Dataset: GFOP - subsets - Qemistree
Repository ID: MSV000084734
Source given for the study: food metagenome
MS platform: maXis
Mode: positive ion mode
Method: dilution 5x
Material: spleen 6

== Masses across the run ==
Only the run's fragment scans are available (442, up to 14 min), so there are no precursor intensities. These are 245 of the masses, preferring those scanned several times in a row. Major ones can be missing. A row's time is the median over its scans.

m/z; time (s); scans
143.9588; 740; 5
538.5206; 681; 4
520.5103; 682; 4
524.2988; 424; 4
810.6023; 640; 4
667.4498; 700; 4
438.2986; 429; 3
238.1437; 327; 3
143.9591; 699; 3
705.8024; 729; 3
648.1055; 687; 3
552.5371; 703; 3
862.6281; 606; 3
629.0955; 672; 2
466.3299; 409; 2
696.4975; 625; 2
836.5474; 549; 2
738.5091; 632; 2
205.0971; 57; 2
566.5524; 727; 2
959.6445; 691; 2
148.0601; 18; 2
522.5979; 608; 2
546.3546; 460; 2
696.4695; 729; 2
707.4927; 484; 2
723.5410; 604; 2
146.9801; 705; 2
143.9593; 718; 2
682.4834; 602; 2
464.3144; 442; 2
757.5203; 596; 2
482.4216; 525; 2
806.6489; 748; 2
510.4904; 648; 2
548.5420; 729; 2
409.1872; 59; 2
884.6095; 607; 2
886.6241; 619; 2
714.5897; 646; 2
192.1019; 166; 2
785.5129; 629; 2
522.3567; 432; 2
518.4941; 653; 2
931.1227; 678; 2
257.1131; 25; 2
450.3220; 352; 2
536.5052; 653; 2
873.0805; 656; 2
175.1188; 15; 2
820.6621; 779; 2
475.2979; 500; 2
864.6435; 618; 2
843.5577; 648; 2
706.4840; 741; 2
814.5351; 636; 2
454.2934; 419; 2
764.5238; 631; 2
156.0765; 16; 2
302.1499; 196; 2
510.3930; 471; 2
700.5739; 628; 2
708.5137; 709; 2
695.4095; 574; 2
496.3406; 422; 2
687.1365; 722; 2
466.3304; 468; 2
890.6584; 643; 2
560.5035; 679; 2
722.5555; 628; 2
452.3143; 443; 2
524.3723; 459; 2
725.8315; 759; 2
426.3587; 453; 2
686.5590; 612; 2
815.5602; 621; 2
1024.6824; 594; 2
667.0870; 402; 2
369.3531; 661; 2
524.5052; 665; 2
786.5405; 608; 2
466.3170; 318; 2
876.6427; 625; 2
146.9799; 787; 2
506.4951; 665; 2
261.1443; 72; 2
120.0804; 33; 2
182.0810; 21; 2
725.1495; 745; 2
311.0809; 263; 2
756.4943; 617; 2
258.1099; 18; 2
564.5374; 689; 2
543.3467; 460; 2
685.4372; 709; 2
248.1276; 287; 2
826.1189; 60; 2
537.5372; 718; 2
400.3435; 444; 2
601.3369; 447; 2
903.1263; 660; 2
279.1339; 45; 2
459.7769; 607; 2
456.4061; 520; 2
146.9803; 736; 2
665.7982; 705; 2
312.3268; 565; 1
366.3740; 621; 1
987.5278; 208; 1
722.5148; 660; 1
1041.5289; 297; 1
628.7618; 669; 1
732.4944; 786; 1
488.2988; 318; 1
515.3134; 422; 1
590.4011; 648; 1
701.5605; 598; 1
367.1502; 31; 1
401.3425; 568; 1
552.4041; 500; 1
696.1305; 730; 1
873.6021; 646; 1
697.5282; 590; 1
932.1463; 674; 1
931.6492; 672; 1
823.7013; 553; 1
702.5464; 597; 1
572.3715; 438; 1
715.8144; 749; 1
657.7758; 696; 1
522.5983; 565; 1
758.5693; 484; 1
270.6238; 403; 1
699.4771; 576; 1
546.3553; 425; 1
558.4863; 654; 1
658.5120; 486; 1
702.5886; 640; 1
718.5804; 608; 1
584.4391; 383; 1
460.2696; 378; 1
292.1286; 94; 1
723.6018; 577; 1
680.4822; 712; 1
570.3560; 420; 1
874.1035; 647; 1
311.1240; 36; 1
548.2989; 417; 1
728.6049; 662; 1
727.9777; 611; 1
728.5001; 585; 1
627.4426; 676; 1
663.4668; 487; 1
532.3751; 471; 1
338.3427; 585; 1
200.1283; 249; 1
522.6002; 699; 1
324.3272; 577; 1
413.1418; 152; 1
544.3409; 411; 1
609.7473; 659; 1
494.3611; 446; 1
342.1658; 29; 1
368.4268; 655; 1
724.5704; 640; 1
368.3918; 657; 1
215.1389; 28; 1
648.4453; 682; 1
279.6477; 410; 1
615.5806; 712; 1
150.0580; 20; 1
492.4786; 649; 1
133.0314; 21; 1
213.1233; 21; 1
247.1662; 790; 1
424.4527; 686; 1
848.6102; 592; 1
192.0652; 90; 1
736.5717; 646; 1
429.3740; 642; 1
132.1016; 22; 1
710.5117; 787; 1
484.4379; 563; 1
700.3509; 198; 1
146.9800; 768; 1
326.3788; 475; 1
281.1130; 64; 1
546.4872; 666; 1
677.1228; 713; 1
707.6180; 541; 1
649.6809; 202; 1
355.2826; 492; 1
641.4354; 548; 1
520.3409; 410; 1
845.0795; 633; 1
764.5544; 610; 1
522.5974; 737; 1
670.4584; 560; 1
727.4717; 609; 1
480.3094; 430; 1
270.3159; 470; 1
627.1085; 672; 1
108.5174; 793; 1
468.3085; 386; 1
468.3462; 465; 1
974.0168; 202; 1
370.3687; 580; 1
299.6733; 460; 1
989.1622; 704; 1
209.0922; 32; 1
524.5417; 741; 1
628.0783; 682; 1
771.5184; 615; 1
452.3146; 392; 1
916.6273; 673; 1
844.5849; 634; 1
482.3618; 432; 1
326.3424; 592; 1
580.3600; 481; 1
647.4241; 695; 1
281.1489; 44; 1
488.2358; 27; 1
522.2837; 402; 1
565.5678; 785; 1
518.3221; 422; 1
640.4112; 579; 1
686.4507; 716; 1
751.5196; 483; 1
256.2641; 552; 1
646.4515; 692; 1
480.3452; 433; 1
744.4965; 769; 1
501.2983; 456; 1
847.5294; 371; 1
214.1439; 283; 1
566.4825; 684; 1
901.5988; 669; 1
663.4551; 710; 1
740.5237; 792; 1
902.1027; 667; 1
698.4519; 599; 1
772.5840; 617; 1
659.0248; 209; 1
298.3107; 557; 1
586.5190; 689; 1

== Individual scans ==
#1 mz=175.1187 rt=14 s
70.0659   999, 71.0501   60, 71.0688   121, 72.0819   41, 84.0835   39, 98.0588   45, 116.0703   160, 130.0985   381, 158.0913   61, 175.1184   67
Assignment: [M+H]+ of C6H14N4O2, probably Arginine, NC(N)=NCCCC(N)C(=O)O. Class: Carboxylic acids and derivatives.
Structure candidates for C6H14N4O2 [M+H]+, most likely first:
  Arginine, NC(N)=NCCCC(N)C(=O)O 0.85
  none of these 0.15
Peak assignments:
  m/z 175.1184 C6H15N4O2+ (precursor)
  m/z 158.0913 C6H12N3O2+ (loss of NH3)
  m/z 130.0985 C5H12N3O+ (loss of CH3NO)
  m/z 116.0703 C5H10NO2+ (piece *CCCC(N)C(=O)O)
  m/z 71.0501 C4H7O+
  m/z 70.0659 C4H8N+

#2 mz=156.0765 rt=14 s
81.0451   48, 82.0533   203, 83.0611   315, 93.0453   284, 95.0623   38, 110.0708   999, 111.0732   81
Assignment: [M+H]+ of histidine (C6H9N3O2); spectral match. NC(Cc1cnc[nH]1)C(=O)O.
Peak assignments:
  m/z 110.0708 C5H8N3+ histidine immonium
  m/z 93.0453 C5H5N2+ (loss of CH5NO2)
  m/z 83.0611 C4H7N2+ (piece *Cc1cnc[nH]1)

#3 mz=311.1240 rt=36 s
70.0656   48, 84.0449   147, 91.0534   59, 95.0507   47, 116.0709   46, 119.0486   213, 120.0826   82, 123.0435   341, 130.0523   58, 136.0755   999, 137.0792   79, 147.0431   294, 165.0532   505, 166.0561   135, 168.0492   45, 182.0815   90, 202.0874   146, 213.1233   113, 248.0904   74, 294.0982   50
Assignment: Glutamyltyrosine, C14H18N2O6, [M+H]+, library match (level 2). SMILES NC(CCC(=O)NC(Cc1ccc(O)cc1)C(=O)O)C(=O)O. Class: Organic acids and derivatives > Carboxylic acids and derivatives.
Peak assignments:
  m/z 294.0982 C14H16NO6+ (loss of NH3)
  m/z 248.0904 C13H14NO4+ (loss of CH5NO2)
  m/z 202.0874 C12H12NO2+
  m/z 182.0815 C9H12NO3+ (piece *NC(Cc1ccc(O)cc1)C(=O)O)
  m/z 147.0431 C9H7O2+
  m/z 136.0755 C8H10NO+ tyrosine immonium
  m/z 123.0435 C7H7O2+
  m/z 119.0486 C8H7O+
  m/z 91.0534 C7H7+ benzyl/tropylium
  m/z 84.0449 C4H6NO+

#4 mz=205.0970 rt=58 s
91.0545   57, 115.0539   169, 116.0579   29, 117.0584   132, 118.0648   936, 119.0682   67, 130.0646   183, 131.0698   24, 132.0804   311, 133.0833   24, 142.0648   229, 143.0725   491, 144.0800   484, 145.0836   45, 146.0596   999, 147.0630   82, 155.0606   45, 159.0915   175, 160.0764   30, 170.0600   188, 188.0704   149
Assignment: [M+H]+, C11H12N2O2, C(c1c[nH]c2ccccc12)C(N)C(=O)O, Tryptophan [level 2]. Compound class: Organoheterocyclic compounds > Indoles and derivatives.
Peak assignments:
  m/z 188.0704 C11H10NO2+ (loss of NH3)
  m/z 170.0600 C11H8NO+ (loss of H2O + NH3)
  m/z 159.0915 C10H11N2+ tryptophan immonium
  m/z 146.0596 C9H8NO+ (loss of C2H5NO)
  m/z 144.0800 C10H10N+ (loss of CH3NO2)
  m/z 143.0725 C10H9N+•
  m/z 142.0648 C10H8N+ (loss of CH5NO2)
  m/z 132.0804 C9H10N+ (piece *Cc1c[nH]c2ccccc12)
  m/z 130.0646 C9H8N+ indolylmethyl (quinolinium)
  m/z 118.0648 C8H8N+ (piece *c1c[nH]c2ccccc12)
  m/z 115.0539 C9H7+ (loss of C2H6N2O2)
  m/z 91.0545 C7H7+

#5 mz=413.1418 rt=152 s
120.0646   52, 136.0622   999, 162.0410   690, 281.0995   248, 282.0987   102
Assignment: C15H20N6O8, seen as [M+H]+. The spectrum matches N6-Threonylcarbamoyladenosine, CC(O)C(NC(=O)Nc1ncnc2c1ncn2C1OC(CO)C(O)C1O)C(=O)O (MSI level 2). Belongs to Nucleosides, nucleotides, and analogues / Purine nucleosides.
Peak assignments:
  m/z 281.0995 C10H13N6O4+ (piece *n1cnc2c(NC(=O)NC(C(=O)O)C(C)O)ncnc21)
  m/z 162.0410 C6H4N5O+
  m/z 136.0622 C5H6N5+ protonated adenine
  m/z 120.0646 C4H10NO3+ (piece *NC(C(=O)O)C(C)O)

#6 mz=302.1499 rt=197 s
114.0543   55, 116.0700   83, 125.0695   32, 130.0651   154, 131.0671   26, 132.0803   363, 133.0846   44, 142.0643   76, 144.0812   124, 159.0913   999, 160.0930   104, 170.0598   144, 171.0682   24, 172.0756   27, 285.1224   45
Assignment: C16H19N3O3, [M+H]+: trp-pro or an isomer (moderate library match). NC(Cc1c[nH]c2ccccc12)C(=O)N1CCCC1C(=O)O. Class: Organic acids and derivatives / Carboxylic acids and derivatives.
Peak assignments:
  m/z 285.1224 C16H17N2O3+ (loss of NH3)
  m/z 170.0598 C11H8NO+
  m/z 159.0913 C10H11N2+
  m/z 144.0812 C10H10N+
  m/z 132.0803 C9H10N+

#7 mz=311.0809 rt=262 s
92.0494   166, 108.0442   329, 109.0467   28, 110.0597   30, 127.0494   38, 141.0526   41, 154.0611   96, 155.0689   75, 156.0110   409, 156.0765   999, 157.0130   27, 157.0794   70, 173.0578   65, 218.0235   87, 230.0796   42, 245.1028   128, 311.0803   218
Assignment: [M+H]+ of C12H14N4O4S, probably Sulfadimethoxine, COc1cc(NS(=O)(=O)c2ccc(N)cc2)nc(OC)n1. Class: Benzene and substituted derivatives.
Structure candidates for C12H14N4O4S [M+H]+, most likely first:
  Sulfadimethoxine, COc1cc(NS(=O)(=O)c2ccc(N)cc2)nc(OC)n1 0.79
  sulphamoprine, COc1cc(OC)nc(NS(=O)(=O)c2ccc(N)cc2)n1 0.09
  Sulfadoxine, COc1ncnc(NS(=O)(=O)c2ccc(N)cc2)c1OC 0.05
  none of these 0.07
Peak assignments:
  m/z 311.0803 C12H15N4O4S+ (precursor)
  m/z 245.1028 C12H13N4O2+ (loss of H2O2S)
  m/z 218.0235 C6H8N3O4S+ (piece *S(=O)(=O)Nc1cc(OC)nc(OC)n1)
  m/z 156.0765 C6H10N3O2+ (piece *Nc1cc(OC)nc(OC)n1)
  m/z 156.0110 C6H6NO2S+ (piece *S(=O)(=O)c1ccc(N)cc1)
  m/z 154.0611 C6H8N3O2+ (piece *Nc1cc(OC)nc(OC)n1)
  m/z 108.0442 C6H6NO+
  m/z 92.0494 C6H6N+ (piece *c1ccc(N)cc1)

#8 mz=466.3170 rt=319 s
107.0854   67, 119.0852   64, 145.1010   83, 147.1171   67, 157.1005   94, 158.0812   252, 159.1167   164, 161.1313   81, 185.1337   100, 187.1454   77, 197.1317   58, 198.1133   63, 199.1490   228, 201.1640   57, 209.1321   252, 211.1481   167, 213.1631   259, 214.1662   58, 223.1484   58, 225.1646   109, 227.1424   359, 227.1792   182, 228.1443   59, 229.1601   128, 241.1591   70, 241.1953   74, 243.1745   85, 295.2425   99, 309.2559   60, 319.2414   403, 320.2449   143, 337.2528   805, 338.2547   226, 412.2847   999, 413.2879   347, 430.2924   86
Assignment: Neutral formula C26H43NO6 ([M+H]+); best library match glycocholic acid, SMILES CC(CCC(=O)NCC(=O)O)C1CCC2C3C(O)CC4CC(O)CCC4(C)C3CC(O)C12C.
Peak assignments:
  m/z 412.2847 C26H38NO3+ (loss of 3 H2O)
  m/z 337.2528 C24H33O+
  m/z 319.2414 C24H31+
  m/z 243.1745 C17H23O+
  m/z 241.1953 C18H25+
  m/z 241.1591 C17H21O+
  m/z 227.1792 C17H23+
  m/z 227.1424 C16H19O+
  m/z 225.1646 C17H21+
  m/z 223.1484 C17H19+
  m/z 213.1631 C16H21+
  m/z 211.1481 C16H19+
  m/z 209.1321 C16H17+
  m/z 201.1640 C15H21+
  m/z 199.1490 C15H19+
  m/z 197.1317 C15H17+
  m/z 161.1313 C12H17+
  m/z 159.1167 C12H15+
  m/z 158.0812 C7H12NO3+ (piece *C(C)CCC(=O)NCC(=O)O)
  m/z 157.1005 C12H13+
  m/z 147.1171 C11H15+
  m/z 145.1010 C11H13+
  m/z 119.0852 C9H11+
  m/z 107.0854 C8H11+

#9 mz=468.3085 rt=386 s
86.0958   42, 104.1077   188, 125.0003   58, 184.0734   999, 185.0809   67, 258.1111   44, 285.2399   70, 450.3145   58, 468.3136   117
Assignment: [M+H]+ of LPC 14:0, C22H46NO7P (rule-based lipid annotation).
Peak assignments:
  m/z 468.3136 C22H47NO7P+ (precursor)
  m/z 258.1111 C8H21NO6P+
  m/z 185.0809 C9H13O4+
  m/z 184.0734 C5H15NO4P+
  m/z 125.0003 C2H6O4P+
  m/z 104.1077 C5H14NO+
  m/z 86.0958 C5H12N+

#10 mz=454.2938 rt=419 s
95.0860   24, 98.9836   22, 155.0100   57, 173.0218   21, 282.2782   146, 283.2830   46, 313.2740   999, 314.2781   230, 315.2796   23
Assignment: Fragments are those of a lysophosphatidylethanolamine. Mass fits LPE 16:0, C21H44NO7P, as [M+H]+.
Peak assignments:
  m/z 313.2740 C19H37O3+
  m/z 282.2782 C18H36NO+
  m/z 155.0100 C3H8O5P+

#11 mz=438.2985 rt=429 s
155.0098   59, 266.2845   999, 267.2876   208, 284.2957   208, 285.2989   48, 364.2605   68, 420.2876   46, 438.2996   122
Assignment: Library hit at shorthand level: LPE O-16:1 | C21H44NO6P | [M+H]+. Class: ether lysophosphatidylethanolamine.
Peak assignments:
  m/z 438.2996 C21H45NO6P+ (precursor)
  m/z 420.2876 C21H43NO5P+ (loss of H2O)
  m/z 364.2605 C18H39NO4P+ (loss of C3H6O2)
  m/z 284.2957 C18H38NO+
  m/z 266.2845 C18H36N+
  m/z 155.0098 C3H8O5P+

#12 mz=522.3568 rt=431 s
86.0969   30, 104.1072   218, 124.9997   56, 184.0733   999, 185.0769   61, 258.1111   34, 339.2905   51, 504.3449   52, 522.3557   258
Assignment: LPC 18:1, C26H52NO7P, [M+H]+; lysophosphatidylcholine by its class-specific fragments.
Peak assignments:
  m/z 522.3557 C26H53NO7P+ (precursor)
  m/z 504.3449 C26H51NO6P+ (loss of H2O)
  m/z 339.2905 C21H39O3+
  m/z 184.0733 C5H15NO4P+
  m/z 124.9997 C2H6O4P+
  m/z 104.1072 C5H14NO+

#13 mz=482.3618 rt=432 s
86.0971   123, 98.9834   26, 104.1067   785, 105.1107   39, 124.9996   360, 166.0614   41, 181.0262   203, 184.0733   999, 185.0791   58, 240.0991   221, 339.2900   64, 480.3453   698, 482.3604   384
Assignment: C24H52NO6P, [M+H]+: LPC O-16:0 or an isomer (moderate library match). (ether lysophosphatidylcholine).
Peak assignments:
  m/z 482.3604 C24H53NO6P+ (precursor)
  m/z 240.0991 C8H19NO5P+
  m/z 184.0733 C5H15NO4P+
  m/z 181.0262 C5H10O5P+
  m/z 124.9996 C2H6O4P+
  m/z 104.1067 C5H14NO+

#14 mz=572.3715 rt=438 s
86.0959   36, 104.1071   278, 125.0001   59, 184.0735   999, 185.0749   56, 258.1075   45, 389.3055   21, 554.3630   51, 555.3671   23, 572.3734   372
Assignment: Fragments are those of a lysophosphatidylcholine. Mass fits LPC 22:4, C30H54NO7P, as [M+H]+.
Peak assignments:
  m/z 572.3734 C30H55NO7P+ (precursor)
  m/z 554.3630 C30H53NO6P+ (loss of H2O)
  m/z 184.0735 C5H15NO4P+
  m/z 125.0001 C2H6O4P+
  m/z 104.1071 C5H14NO+

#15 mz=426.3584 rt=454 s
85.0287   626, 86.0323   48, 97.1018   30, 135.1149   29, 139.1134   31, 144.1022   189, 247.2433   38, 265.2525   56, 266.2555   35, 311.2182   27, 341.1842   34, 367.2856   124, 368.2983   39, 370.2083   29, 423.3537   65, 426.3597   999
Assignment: Lipid: CAR 18:1 (C25H47NO4, [M+H]+).
Peak assignments:
  m/z 426.3597 C25H48NO4+ (precursor)
  m/z 367.2856 C22H39O4+ (loss of C3H9N)
  m/z 265.2525 C18H33O+
  m/z 247.2433 C18H31+
  m/z 144.1022 C7H14NO2+
  m/z 97.1018 C7H13+
  m/z 85.0287 C4H5O2+

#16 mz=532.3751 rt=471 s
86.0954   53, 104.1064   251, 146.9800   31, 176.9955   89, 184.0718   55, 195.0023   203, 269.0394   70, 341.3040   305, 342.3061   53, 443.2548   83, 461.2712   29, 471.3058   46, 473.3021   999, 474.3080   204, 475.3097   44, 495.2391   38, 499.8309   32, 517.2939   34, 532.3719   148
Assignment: A weak lead: PC O-18:0, C26H56NO6P, [M+Na]+.
Peak assignments:
  m/z 532.3719 C26H56NNaO6P+ (precursor)
  m/z 473.3021 C23H47NaO6P+ (loss of C3H9N)
  m/z 341.3040 C21H41O3+
  m/z 195.0023 C3H9NaO6P+
  m/z 104.1064 C5H14NO+
  m/z 86.0954 C5H12N+

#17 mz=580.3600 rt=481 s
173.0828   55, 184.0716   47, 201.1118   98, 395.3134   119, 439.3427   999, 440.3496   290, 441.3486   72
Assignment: A weak lead: PE 23:1;O, C28H54NO9P, [M+H]+.
Peak assignments:
  m/z 440.3496 C22H51NO5P+
  m/z 439.3427 C26H47O5+
  m/z 395.3134 C24H43O4+
  m/z 201.1118 C10H17O4+

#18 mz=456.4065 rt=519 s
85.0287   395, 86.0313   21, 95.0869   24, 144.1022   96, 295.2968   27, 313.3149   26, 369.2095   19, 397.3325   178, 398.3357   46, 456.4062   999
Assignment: Level 3: CAR 20:0 | C27H53NO4 | [M+H]+.
Peak assignments:
  m/z 456.4062 C27H54NO4+ (precursor)
  m/z 397.3325 C24H45O4+ (loss of C3H9N)
  m/z 144.1022 C7H14NO2+
  m/z 85.0287 C4H5O2+

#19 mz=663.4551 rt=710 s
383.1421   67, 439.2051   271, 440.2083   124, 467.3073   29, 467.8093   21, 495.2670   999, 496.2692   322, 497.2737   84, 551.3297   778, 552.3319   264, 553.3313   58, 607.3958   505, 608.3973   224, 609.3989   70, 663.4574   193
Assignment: Neutral formula C42H63O4P ([M+H]+); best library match Tris(2,4-di-tert-butylphenyl)phosphate, SMILES CC(C)(C)c1ccc(OP(=O)(Oc2ccc(C(C)(C)C)cc2C(C)(C)C)Oc2ccc(C(C)(C)C)cc2C(C)(C)C)c(C(C)(C)C)c1. Class: Organic phosphoric acids and derivatives.
Peak assignments:
  m/z 663.4574 C42H64O4P+ (precursor)
  m/z 551.3297 C34H48O4P+
  m/z 495.2670 C30H40O4P+
  m/z 439.2051 C26H32O4P+
  m/z 383.1421 C22H24O4P+

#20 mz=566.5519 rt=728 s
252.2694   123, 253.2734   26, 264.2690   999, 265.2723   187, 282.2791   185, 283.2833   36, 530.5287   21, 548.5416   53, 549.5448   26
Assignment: Level 3: Cer 18:1;O2/18:0 | C36H71NO3 | [M+H]+. Double-bond positions are not determined.
Peak assignments:
  m/z 548.5416 C36H70NO2+ (loss of H2O)
  m/z 282.2791 C18H36NO+
  m/z 264.2690 C18H34N+
  m/z 252.2694 C17H34N+

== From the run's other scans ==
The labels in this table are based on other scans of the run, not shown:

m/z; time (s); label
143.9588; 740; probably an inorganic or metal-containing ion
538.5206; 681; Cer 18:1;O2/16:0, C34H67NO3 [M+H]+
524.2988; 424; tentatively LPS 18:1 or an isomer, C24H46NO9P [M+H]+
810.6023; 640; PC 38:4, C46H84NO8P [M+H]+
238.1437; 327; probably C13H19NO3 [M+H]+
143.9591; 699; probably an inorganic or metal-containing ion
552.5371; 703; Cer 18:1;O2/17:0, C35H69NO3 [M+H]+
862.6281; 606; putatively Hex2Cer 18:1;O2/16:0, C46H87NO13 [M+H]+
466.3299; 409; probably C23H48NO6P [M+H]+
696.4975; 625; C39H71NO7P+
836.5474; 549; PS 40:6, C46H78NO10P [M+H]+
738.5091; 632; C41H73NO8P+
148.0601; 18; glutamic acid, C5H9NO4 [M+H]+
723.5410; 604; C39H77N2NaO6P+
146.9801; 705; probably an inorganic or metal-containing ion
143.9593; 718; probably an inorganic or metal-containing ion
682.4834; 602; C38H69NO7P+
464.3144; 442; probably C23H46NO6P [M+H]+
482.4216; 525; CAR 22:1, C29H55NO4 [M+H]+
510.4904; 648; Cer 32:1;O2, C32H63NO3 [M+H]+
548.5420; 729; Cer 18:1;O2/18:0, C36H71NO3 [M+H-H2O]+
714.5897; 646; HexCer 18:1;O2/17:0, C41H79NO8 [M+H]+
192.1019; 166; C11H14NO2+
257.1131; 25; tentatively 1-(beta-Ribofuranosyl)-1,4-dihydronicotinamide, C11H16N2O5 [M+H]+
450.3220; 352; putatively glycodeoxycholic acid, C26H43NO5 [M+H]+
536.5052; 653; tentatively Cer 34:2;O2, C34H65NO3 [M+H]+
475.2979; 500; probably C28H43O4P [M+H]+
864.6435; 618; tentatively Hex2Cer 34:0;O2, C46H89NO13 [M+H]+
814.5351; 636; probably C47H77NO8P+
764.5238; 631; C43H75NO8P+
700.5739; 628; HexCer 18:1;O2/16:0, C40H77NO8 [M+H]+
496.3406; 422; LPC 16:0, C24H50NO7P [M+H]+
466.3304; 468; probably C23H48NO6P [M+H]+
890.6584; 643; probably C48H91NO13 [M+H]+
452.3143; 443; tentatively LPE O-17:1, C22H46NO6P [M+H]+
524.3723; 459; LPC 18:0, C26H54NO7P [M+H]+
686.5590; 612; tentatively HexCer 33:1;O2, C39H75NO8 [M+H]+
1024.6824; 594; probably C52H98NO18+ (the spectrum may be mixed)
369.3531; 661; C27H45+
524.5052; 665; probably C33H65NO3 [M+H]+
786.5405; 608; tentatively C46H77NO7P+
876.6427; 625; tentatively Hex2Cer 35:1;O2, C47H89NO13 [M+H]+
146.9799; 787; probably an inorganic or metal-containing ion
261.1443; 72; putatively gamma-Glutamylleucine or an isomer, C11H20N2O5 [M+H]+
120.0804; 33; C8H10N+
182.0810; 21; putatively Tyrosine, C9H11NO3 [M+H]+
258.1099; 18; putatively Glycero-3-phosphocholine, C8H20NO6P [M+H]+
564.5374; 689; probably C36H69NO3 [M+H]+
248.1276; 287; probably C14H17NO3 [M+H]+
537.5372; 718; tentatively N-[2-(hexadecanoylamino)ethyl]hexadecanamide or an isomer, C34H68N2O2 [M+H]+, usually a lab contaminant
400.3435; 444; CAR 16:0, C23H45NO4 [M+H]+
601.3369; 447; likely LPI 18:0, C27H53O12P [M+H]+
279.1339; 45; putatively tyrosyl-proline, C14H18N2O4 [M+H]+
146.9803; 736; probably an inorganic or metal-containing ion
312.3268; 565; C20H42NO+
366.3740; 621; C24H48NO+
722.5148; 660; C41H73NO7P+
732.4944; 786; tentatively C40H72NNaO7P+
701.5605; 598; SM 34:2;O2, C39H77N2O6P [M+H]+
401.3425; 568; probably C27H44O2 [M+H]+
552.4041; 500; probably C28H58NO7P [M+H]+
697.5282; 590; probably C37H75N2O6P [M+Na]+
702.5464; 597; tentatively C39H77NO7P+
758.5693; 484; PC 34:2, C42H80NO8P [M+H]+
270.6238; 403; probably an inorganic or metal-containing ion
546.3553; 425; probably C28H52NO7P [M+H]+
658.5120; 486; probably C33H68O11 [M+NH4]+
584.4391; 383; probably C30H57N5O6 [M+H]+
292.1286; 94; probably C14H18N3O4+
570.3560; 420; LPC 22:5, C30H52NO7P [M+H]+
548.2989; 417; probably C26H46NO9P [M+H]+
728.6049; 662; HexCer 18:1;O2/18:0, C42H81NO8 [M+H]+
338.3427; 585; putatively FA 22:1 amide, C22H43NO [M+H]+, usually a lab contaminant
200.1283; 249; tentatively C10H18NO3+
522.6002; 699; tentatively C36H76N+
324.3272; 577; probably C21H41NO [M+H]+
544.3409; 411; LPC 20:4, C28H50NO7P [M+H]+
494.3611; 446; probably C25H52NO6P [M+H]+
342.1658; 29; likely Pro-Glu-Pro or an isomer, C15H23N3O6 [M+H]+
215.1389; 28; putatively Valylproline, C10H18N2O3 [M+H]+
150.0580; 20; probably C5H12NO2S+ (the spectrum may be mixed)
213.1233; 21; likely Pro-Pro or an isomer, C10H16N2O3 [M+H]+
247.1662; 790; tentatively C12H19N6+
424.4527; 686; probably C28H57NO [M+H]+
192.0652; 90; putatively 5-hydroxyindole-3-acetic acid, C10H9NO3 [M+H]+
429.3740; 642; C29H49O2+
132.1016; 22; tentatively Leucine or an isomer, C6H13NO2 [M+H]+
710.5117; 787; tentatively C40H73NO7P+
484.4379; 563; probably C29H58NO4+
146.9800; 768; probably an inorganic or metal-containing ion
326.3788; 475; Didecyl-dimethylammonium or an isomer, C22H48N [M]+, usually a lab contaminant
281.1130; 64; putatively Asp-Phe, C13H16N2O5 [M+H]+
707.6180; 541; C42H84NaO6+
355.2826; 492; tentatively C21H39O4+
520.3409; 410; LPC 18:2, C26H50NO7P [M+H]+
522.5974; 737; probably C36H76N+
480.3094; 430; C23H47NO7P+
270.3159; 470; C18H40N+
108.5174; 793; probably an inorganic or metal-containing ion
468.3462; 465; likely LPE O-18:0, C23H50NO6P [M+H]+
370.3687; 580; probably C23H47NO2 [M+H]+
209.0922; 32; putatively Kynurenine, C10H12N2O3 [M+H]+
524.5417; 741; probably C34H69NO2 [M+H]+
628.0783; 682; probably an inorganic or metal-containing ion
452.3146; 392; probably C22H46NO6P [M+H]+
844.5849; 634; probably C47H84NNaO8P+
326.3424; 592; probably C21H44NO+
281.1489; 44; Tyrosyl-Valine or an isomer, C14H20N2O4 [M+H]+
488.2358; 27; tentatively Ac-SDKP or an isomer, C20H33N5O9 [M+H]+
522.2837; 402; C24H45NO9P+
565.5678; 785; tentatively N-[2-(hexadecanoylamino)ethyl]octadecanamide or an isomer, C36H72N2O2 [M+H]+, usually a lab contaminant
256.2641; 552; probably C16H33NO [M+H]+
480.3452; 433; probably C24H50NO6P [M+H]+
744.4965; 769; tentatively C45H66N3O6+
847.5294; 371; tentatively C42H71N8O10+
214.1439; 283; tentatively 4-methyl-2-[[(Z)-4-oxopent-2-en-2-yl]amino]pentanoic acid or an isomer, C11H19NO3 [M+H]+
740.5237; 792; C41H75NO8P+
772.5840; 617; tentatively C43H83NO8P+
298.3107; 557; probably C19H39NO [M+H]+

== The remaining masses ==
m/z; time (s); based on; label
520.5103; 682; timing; probably [M+H-H2O]+ of the molecule that gives 538.5206 (Cer 18:1;O2/16:0)
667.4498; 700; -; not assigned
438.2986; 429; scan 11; putatively LPE O-16:1, C21H44NO6P [M+H]+
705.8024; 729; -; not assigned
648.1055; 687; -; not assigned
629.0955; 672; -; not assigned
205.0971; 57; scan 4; putatively Tryptophan, C11H12N2O2 [M+H]+
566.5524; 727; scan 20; Cer 18:1;O2/18:0, C36H71NO3 [M+H]+
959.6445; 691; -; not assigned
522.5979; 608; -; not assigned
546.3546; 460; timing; probably [M+Na]+ of the molecule that gives 524.3723 (LPC 18:0)
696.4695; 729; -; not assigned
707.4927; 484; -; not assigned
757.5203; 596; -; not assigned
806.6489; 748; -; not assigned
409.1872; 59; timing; probably [2M+H]+ of the molecule that gives 205.0971 (putatively Tryptophan)
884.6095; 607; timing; probably [M+Na]+ of the molecule that gives 862.6281 (putatively Hex2Cer 18:1;O2/16:0)
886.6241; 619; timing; probably [M+Na]+ of the molecule that gives 864.6435 (tentatively Hex2Cer 34:0;O2)
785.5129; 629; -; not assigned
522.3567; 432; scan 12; LPC 18:1, C26H52NO7P [M+H]+
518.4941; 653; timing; probably [M+H-H2O]+ of the molecule that gives 536.5052 (tentatively Cer 34:2;O2)
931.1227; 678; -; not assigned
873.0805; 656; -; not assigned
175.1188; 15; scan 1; likely Arginine, C6H14N4O2 [M+H]+
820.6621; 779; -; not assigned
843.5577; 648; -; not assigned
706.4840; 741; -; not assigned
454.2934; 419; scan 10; LPE 16:0, C21H44NO7P [M+H]+
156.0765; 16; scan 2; putatively histidine, C6H9N3O2 [M+H]+
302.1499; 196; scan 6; tentatively trp-pro or an isomer, C16H19N3O3 [M+H]+
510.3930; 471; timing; probably [M+H]+ of the molecule that gives 532.3751 (tentatively PC O-18:0)
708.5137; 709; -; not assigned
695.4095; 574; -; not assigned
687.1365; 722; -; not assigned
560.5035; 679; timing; probably [M+Na]+ of the molecule that gives 538.5206 (Cer 18:1;O2/16:0)
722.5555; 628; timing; probably [M+Na]+ of the molecule that gives 700.5739 (HexCer 18:1;O2/16:0)
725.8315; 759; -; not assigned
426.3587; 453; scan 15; CAR 18:1, C25H47NO4 [M+H]+
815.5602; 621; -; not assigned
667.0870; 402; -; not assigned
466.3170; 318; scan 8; putatively glycocholic acid, C26H43NO6 [M+H]+
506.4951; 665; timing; probably [M+H-H2O]+ of the molecule that gives 524.5052 (C33H65NO3)
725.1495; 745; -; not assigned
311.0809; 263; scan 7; likely Sulfadimethoxine, C12H14N4O4S [M+H]+, often an added standard
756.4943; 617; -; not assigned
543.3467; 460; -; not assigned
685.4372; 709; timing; probably [M+Na]+ of the molecule that gives 663.4551 (putatively Tris(2,4-di-tert-butylphenyl)phosphate), usually a lab contaminant
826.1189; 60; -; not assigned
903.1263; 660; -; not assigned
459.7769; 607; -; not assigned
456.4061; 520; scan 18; CAR 20:0, C27H53NO4 [M+H]+
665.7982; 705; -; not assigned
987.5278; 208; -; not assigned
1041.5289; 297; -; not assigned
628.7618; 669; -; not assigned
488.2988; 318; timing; probably [M+Na]+ of the molecule that gives 466.3170 (putatively glycocholic acid)
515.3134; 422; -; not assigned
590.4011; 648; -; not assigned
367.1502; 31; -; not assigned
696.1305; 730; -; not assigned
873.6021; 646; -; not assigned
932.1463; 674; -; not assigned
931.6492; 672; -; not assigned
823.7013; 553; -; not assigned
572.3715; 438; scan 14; LPC 22:4, C30H54NO7P [M+H]+
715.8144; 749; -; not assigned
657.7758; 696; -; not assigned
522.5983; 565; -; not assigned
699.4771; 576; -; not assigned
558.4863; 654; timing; probably [M+Na]+ of the molecule that gives 536.5052 (tentatively Cer 34:2;O2)
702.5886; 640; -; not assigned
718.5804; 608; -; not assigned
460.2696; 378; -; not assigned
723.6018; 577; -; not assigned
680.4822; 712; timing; probably [M+NH4]+ of the molecule that gives 663.4551 (putatively Tris(2,4-di-tert-butylphenyl)phosphate), usually a lab contaminant
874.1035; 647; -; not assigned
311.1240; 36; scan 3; putatively Glutamyltyrosine, C14H18N2O6 [M+H]+
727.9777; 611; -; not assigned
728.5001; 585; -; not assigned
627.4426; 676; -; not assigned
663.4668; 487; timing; probably [M+Na]+ of the molecule that gives 658.5120 (C33H68O11)
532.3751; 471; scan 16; tentatively PC O-18:0, C26H56NO6P [M+Na]+
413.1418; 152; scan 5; putatively N6-Threonylcarbamoyladenosine, C15H20N6O8 [M+H]+
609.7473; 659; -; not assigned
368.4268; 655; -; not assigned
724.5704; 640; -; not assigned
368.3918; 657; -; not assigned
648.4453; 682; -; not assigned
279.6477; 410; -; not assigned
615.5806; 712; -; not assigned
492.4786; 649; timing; probably [M+H-H2O]+ of the molecule that gives 510.4904 (Cer 32:1;O2)
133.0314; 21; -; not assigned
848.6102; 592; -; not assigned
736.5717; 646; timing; probably [M+Na]+ of the molecule that gives 714.5897 (HexCer 18:1;O2/17:0)
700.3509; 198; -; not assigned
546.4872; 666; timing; probably [M+Na]+ of the molecule that gives 524.5052 (C33H65NO3)
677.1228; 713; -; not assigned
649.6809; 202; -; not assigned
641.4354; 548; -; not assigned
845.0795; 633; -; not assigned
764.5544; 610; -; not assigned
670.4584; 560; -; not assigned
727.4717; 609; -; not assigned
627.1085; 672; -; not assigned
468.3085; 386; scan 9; LPC 14:0, C22H46NO7P [M+H]+
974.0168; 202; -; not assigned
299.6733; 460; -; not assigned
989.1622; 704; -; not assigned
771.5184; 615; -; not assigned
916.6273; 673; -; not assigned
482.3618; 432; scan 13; tentatively LPC O-16:0 or an isomer, C24H52NO6P [M+H]+
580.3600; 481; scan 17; tentatively PE 23:1;O, C28H54NO9P [M+H]+
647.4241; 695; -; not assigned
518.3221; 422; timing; probably [M+Na]+ of the molecule that gives 496.3406 (LPC 16:0)
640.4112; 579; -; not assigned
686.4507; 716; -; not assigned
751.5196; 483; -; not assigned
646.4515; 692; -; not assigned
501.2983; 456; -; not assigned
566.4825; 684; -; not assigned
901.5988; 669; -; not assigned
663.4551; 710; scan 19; putatively Tris(2,4-di-tert-butylphenyl)phosphate, C42H63O4P [M+H]+, usually a lab contaminant
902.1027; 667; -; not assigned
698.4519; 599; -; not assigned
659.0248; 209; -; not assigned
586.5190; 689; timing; probably [M+Na]+ of the molecule that gives 564.5374 (C36H69NO3)

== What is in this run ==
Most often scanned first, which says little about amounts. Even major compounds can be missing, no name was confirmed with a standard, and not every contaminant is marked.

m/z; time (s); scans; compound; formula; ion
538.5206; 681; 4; Cer 18:1;O2/16:0; C34H67NO3; [M+H]+
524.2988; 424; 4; tentatively LPS 18:1 or an isomer; C24H46NO9P; [M+H]+
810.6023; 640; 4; PC 38:4; C46H84NO8P; [M+H]+
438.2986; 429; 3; putatively LPE O-16:1; C21H44NO6P; [M+H]+
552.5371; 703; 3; Cer 18:1;O2/17:0; C35H69NO3; [M+H]+
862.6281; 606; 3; putatively Hex2Cer 18:1;O2/16:0; C46H87NO13; [M+H]+
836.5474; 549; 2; PS 40:6; C46H78NO10P; [M+H]+
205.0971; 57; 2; putatively Tryptophan; C11H12N2O2; [M+H]+
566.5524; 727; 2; Cer 18:1;O2/18:0; C36H71NO3; [M+H]+
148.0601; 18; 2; glutamic acid; C5H9NO4; [M+H]+
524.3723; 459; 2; LPC 18:0; C26H54NO7P; [M+H]+
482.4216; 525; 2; CAR 22:1; C29H55NO4; [M+H]+
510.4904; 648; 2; Cer 32:1;O2; C32H63NO3; [M+H]+
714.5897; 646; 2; HexCer 18:1;O2/17:0; C41H79NO8; [M+H]+
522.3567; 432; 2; LPC 18:1; C26H52NO7P; [M+H]+
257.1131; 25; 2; tentatively 1-(beta-Ribofuranosyl)-1,4-dihydronicotinamide; C11H16N2O5; [M+H]+
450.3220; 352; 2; putatively glycodeoxycholic acid; C26H43NO5; [M+H]+
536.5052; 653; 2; tentatively Cer 34:2;O2; C34H65NO3; [M+H]+
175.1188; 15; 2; likely Arginine; C6H14N4O2; [M+H]+
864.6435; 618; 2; tentatively Hex2Cer 34:0;O2; C46H89NO13; [M+H]+
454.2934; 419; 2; LPE 16:0; C21H44NO7P; [M+H]+
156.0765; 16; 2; putatively histidine; C6H9N3O2; [M+H]+
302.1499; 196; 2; tentatively trp-pro or an isomer; C16H19N3O3; [M+H]+
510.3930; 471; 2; tentatively PC O-18:0; C26H56NO6P; probably [M+H]+
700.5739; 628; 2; HexCer 18:1;O2/16:0; C40H77NO8; [M+H]+
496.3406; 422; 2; LPC 16:0; C24H50NO7P; [M+H]+
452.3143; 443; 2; tentatively LPE O-17:1; C22H46NO6P; [M+H]+
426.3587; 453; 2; CAR 18:1; C25H47NO4; [M+H]+
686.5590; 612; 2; tentatively HexCer 33:1;O2; C39H75NO8; [M+H]+
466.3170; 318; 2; putatively glycocholic acid; C26H43NO6; [M+H]+
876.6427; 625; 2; tentatively Hex2Cer 35:1;O2; C47H89NO13; [M+H]+
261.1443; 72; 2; putatively gamma-Glutamylleucine or an isomer; C11H20N2O5; [M+H]+
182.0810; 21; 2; putatively Tyrosine; C9H11NO3; [M+H]+
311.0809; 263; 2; likely Sulfadimethoxine, often an added standard; C12H14N4O4S; [M+H]+
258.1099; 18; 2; putatively Glycero-3-phosphocholine; C8H20NO6P; [M+H]+
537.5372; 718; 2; tentatively N-[2-(hexadecanoylamino)ethyl]hexadecanamide or an isomer, usually a lab contaminant; C34H68N2O2; [M+H]+
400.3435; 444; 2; CAR 16:0; C23H45NO4; [M+H]+
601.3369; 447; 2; likely LPI 18:0; C27H53O12P; [M+H]+
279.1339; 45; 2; putatively tyrosyl-proline; C14H18N2O4; [M+H]+
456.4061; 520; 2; CAR 20:0; C27H53NO4; [M+H]+
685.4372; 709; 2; putatively Tris(2,4-di-tert-butylphenyl)phosphate, usually a lab contaminant; C42H63O4P; probably [M+Na]+
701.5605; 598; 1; SM 34:2;O2; C39H77N2O6P; [M+H]+
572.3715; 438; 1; LPC 22:4; C30H54NO7P; [M+H]+
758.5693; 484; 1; PC 34:2; C42H80NO8P; [M+H]+
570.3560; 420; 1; LPC 22:5; C30H52NO7P; [M+H]+
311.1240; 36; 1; putatively Glutamyltyrosine; C14H18N2O6; [M+H]+
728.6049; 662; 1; HexCer 18:1;O2/18:0; C42H81NO8; [M+H]+
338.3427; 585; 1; putatively FA 22:1 amide, usually a lab contaminant; C22H43NO; [M+H]+
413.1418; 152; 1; putatively N6-Threonylcarbamoyladenosine; C15H20N6O8; [M+H]+
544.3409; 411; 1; LPC 20:4; C28H50NO7P; [M+H]+
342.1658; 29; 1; likely Pro-Glu-Pro or an isomer; C15H23N3O6; [M+H]+
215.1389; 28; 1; putatively Valylproline; C10H18N2O3; [M+H]+
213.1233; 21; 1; likely Pro-Pro or an isomer; C10H16N2O3; [M+H]+
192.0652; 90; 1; putatively 5-hydroxyindole-3-acetic acid; C10H9NO3; [M+H]+
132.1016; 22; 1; tentatively Leucine or an isomer; C6H13NO2; [M+H]+
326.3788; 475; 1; Didecyl-dimethylammonium or an isomer, usually a lab contaminant; C22H48N; [M]+
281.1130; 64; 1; putatively Asp-Phe; C13H16N2O5; [M+H]+
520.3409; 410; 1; LPC 18:2; C26H50NO7P; [M+H]+
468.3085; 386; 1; LPC 14:0; C22H46NO7P; [M+H]+
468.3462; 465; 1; likely LPE O-18:0; C23H50NO6P; [M+H]+
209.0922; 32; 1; putatively Kynurenine; C10H12N2O3; [M+H]+
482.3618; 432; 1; tentatively LPC O-16:0 or an isomer; C24H52NO6P; [M+H]+
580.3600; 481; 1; tentatively PE 23:1;O; C28H54NO9P; [M+H]+
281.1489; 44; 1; Tyrosyl-Valine or an isomer; C14H20N2O4; [M+H]+
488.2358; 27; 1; tentatively Ac-SDKP or an isomer; C20H33N5O9; [M+H]+
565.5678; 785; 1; tentatively N-[2-(hexadecanoylamino)ethyl]octadecanamide or an isomer, usually a lab contaminant; C36H72N2O2; [M+H]+
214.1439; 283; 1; tentatively 4-methyl-2-[[(Z)-4-oxopent-2-en-2-yl]amino]pentanoic acid or an isomer; C11H19NO3; [M+H]+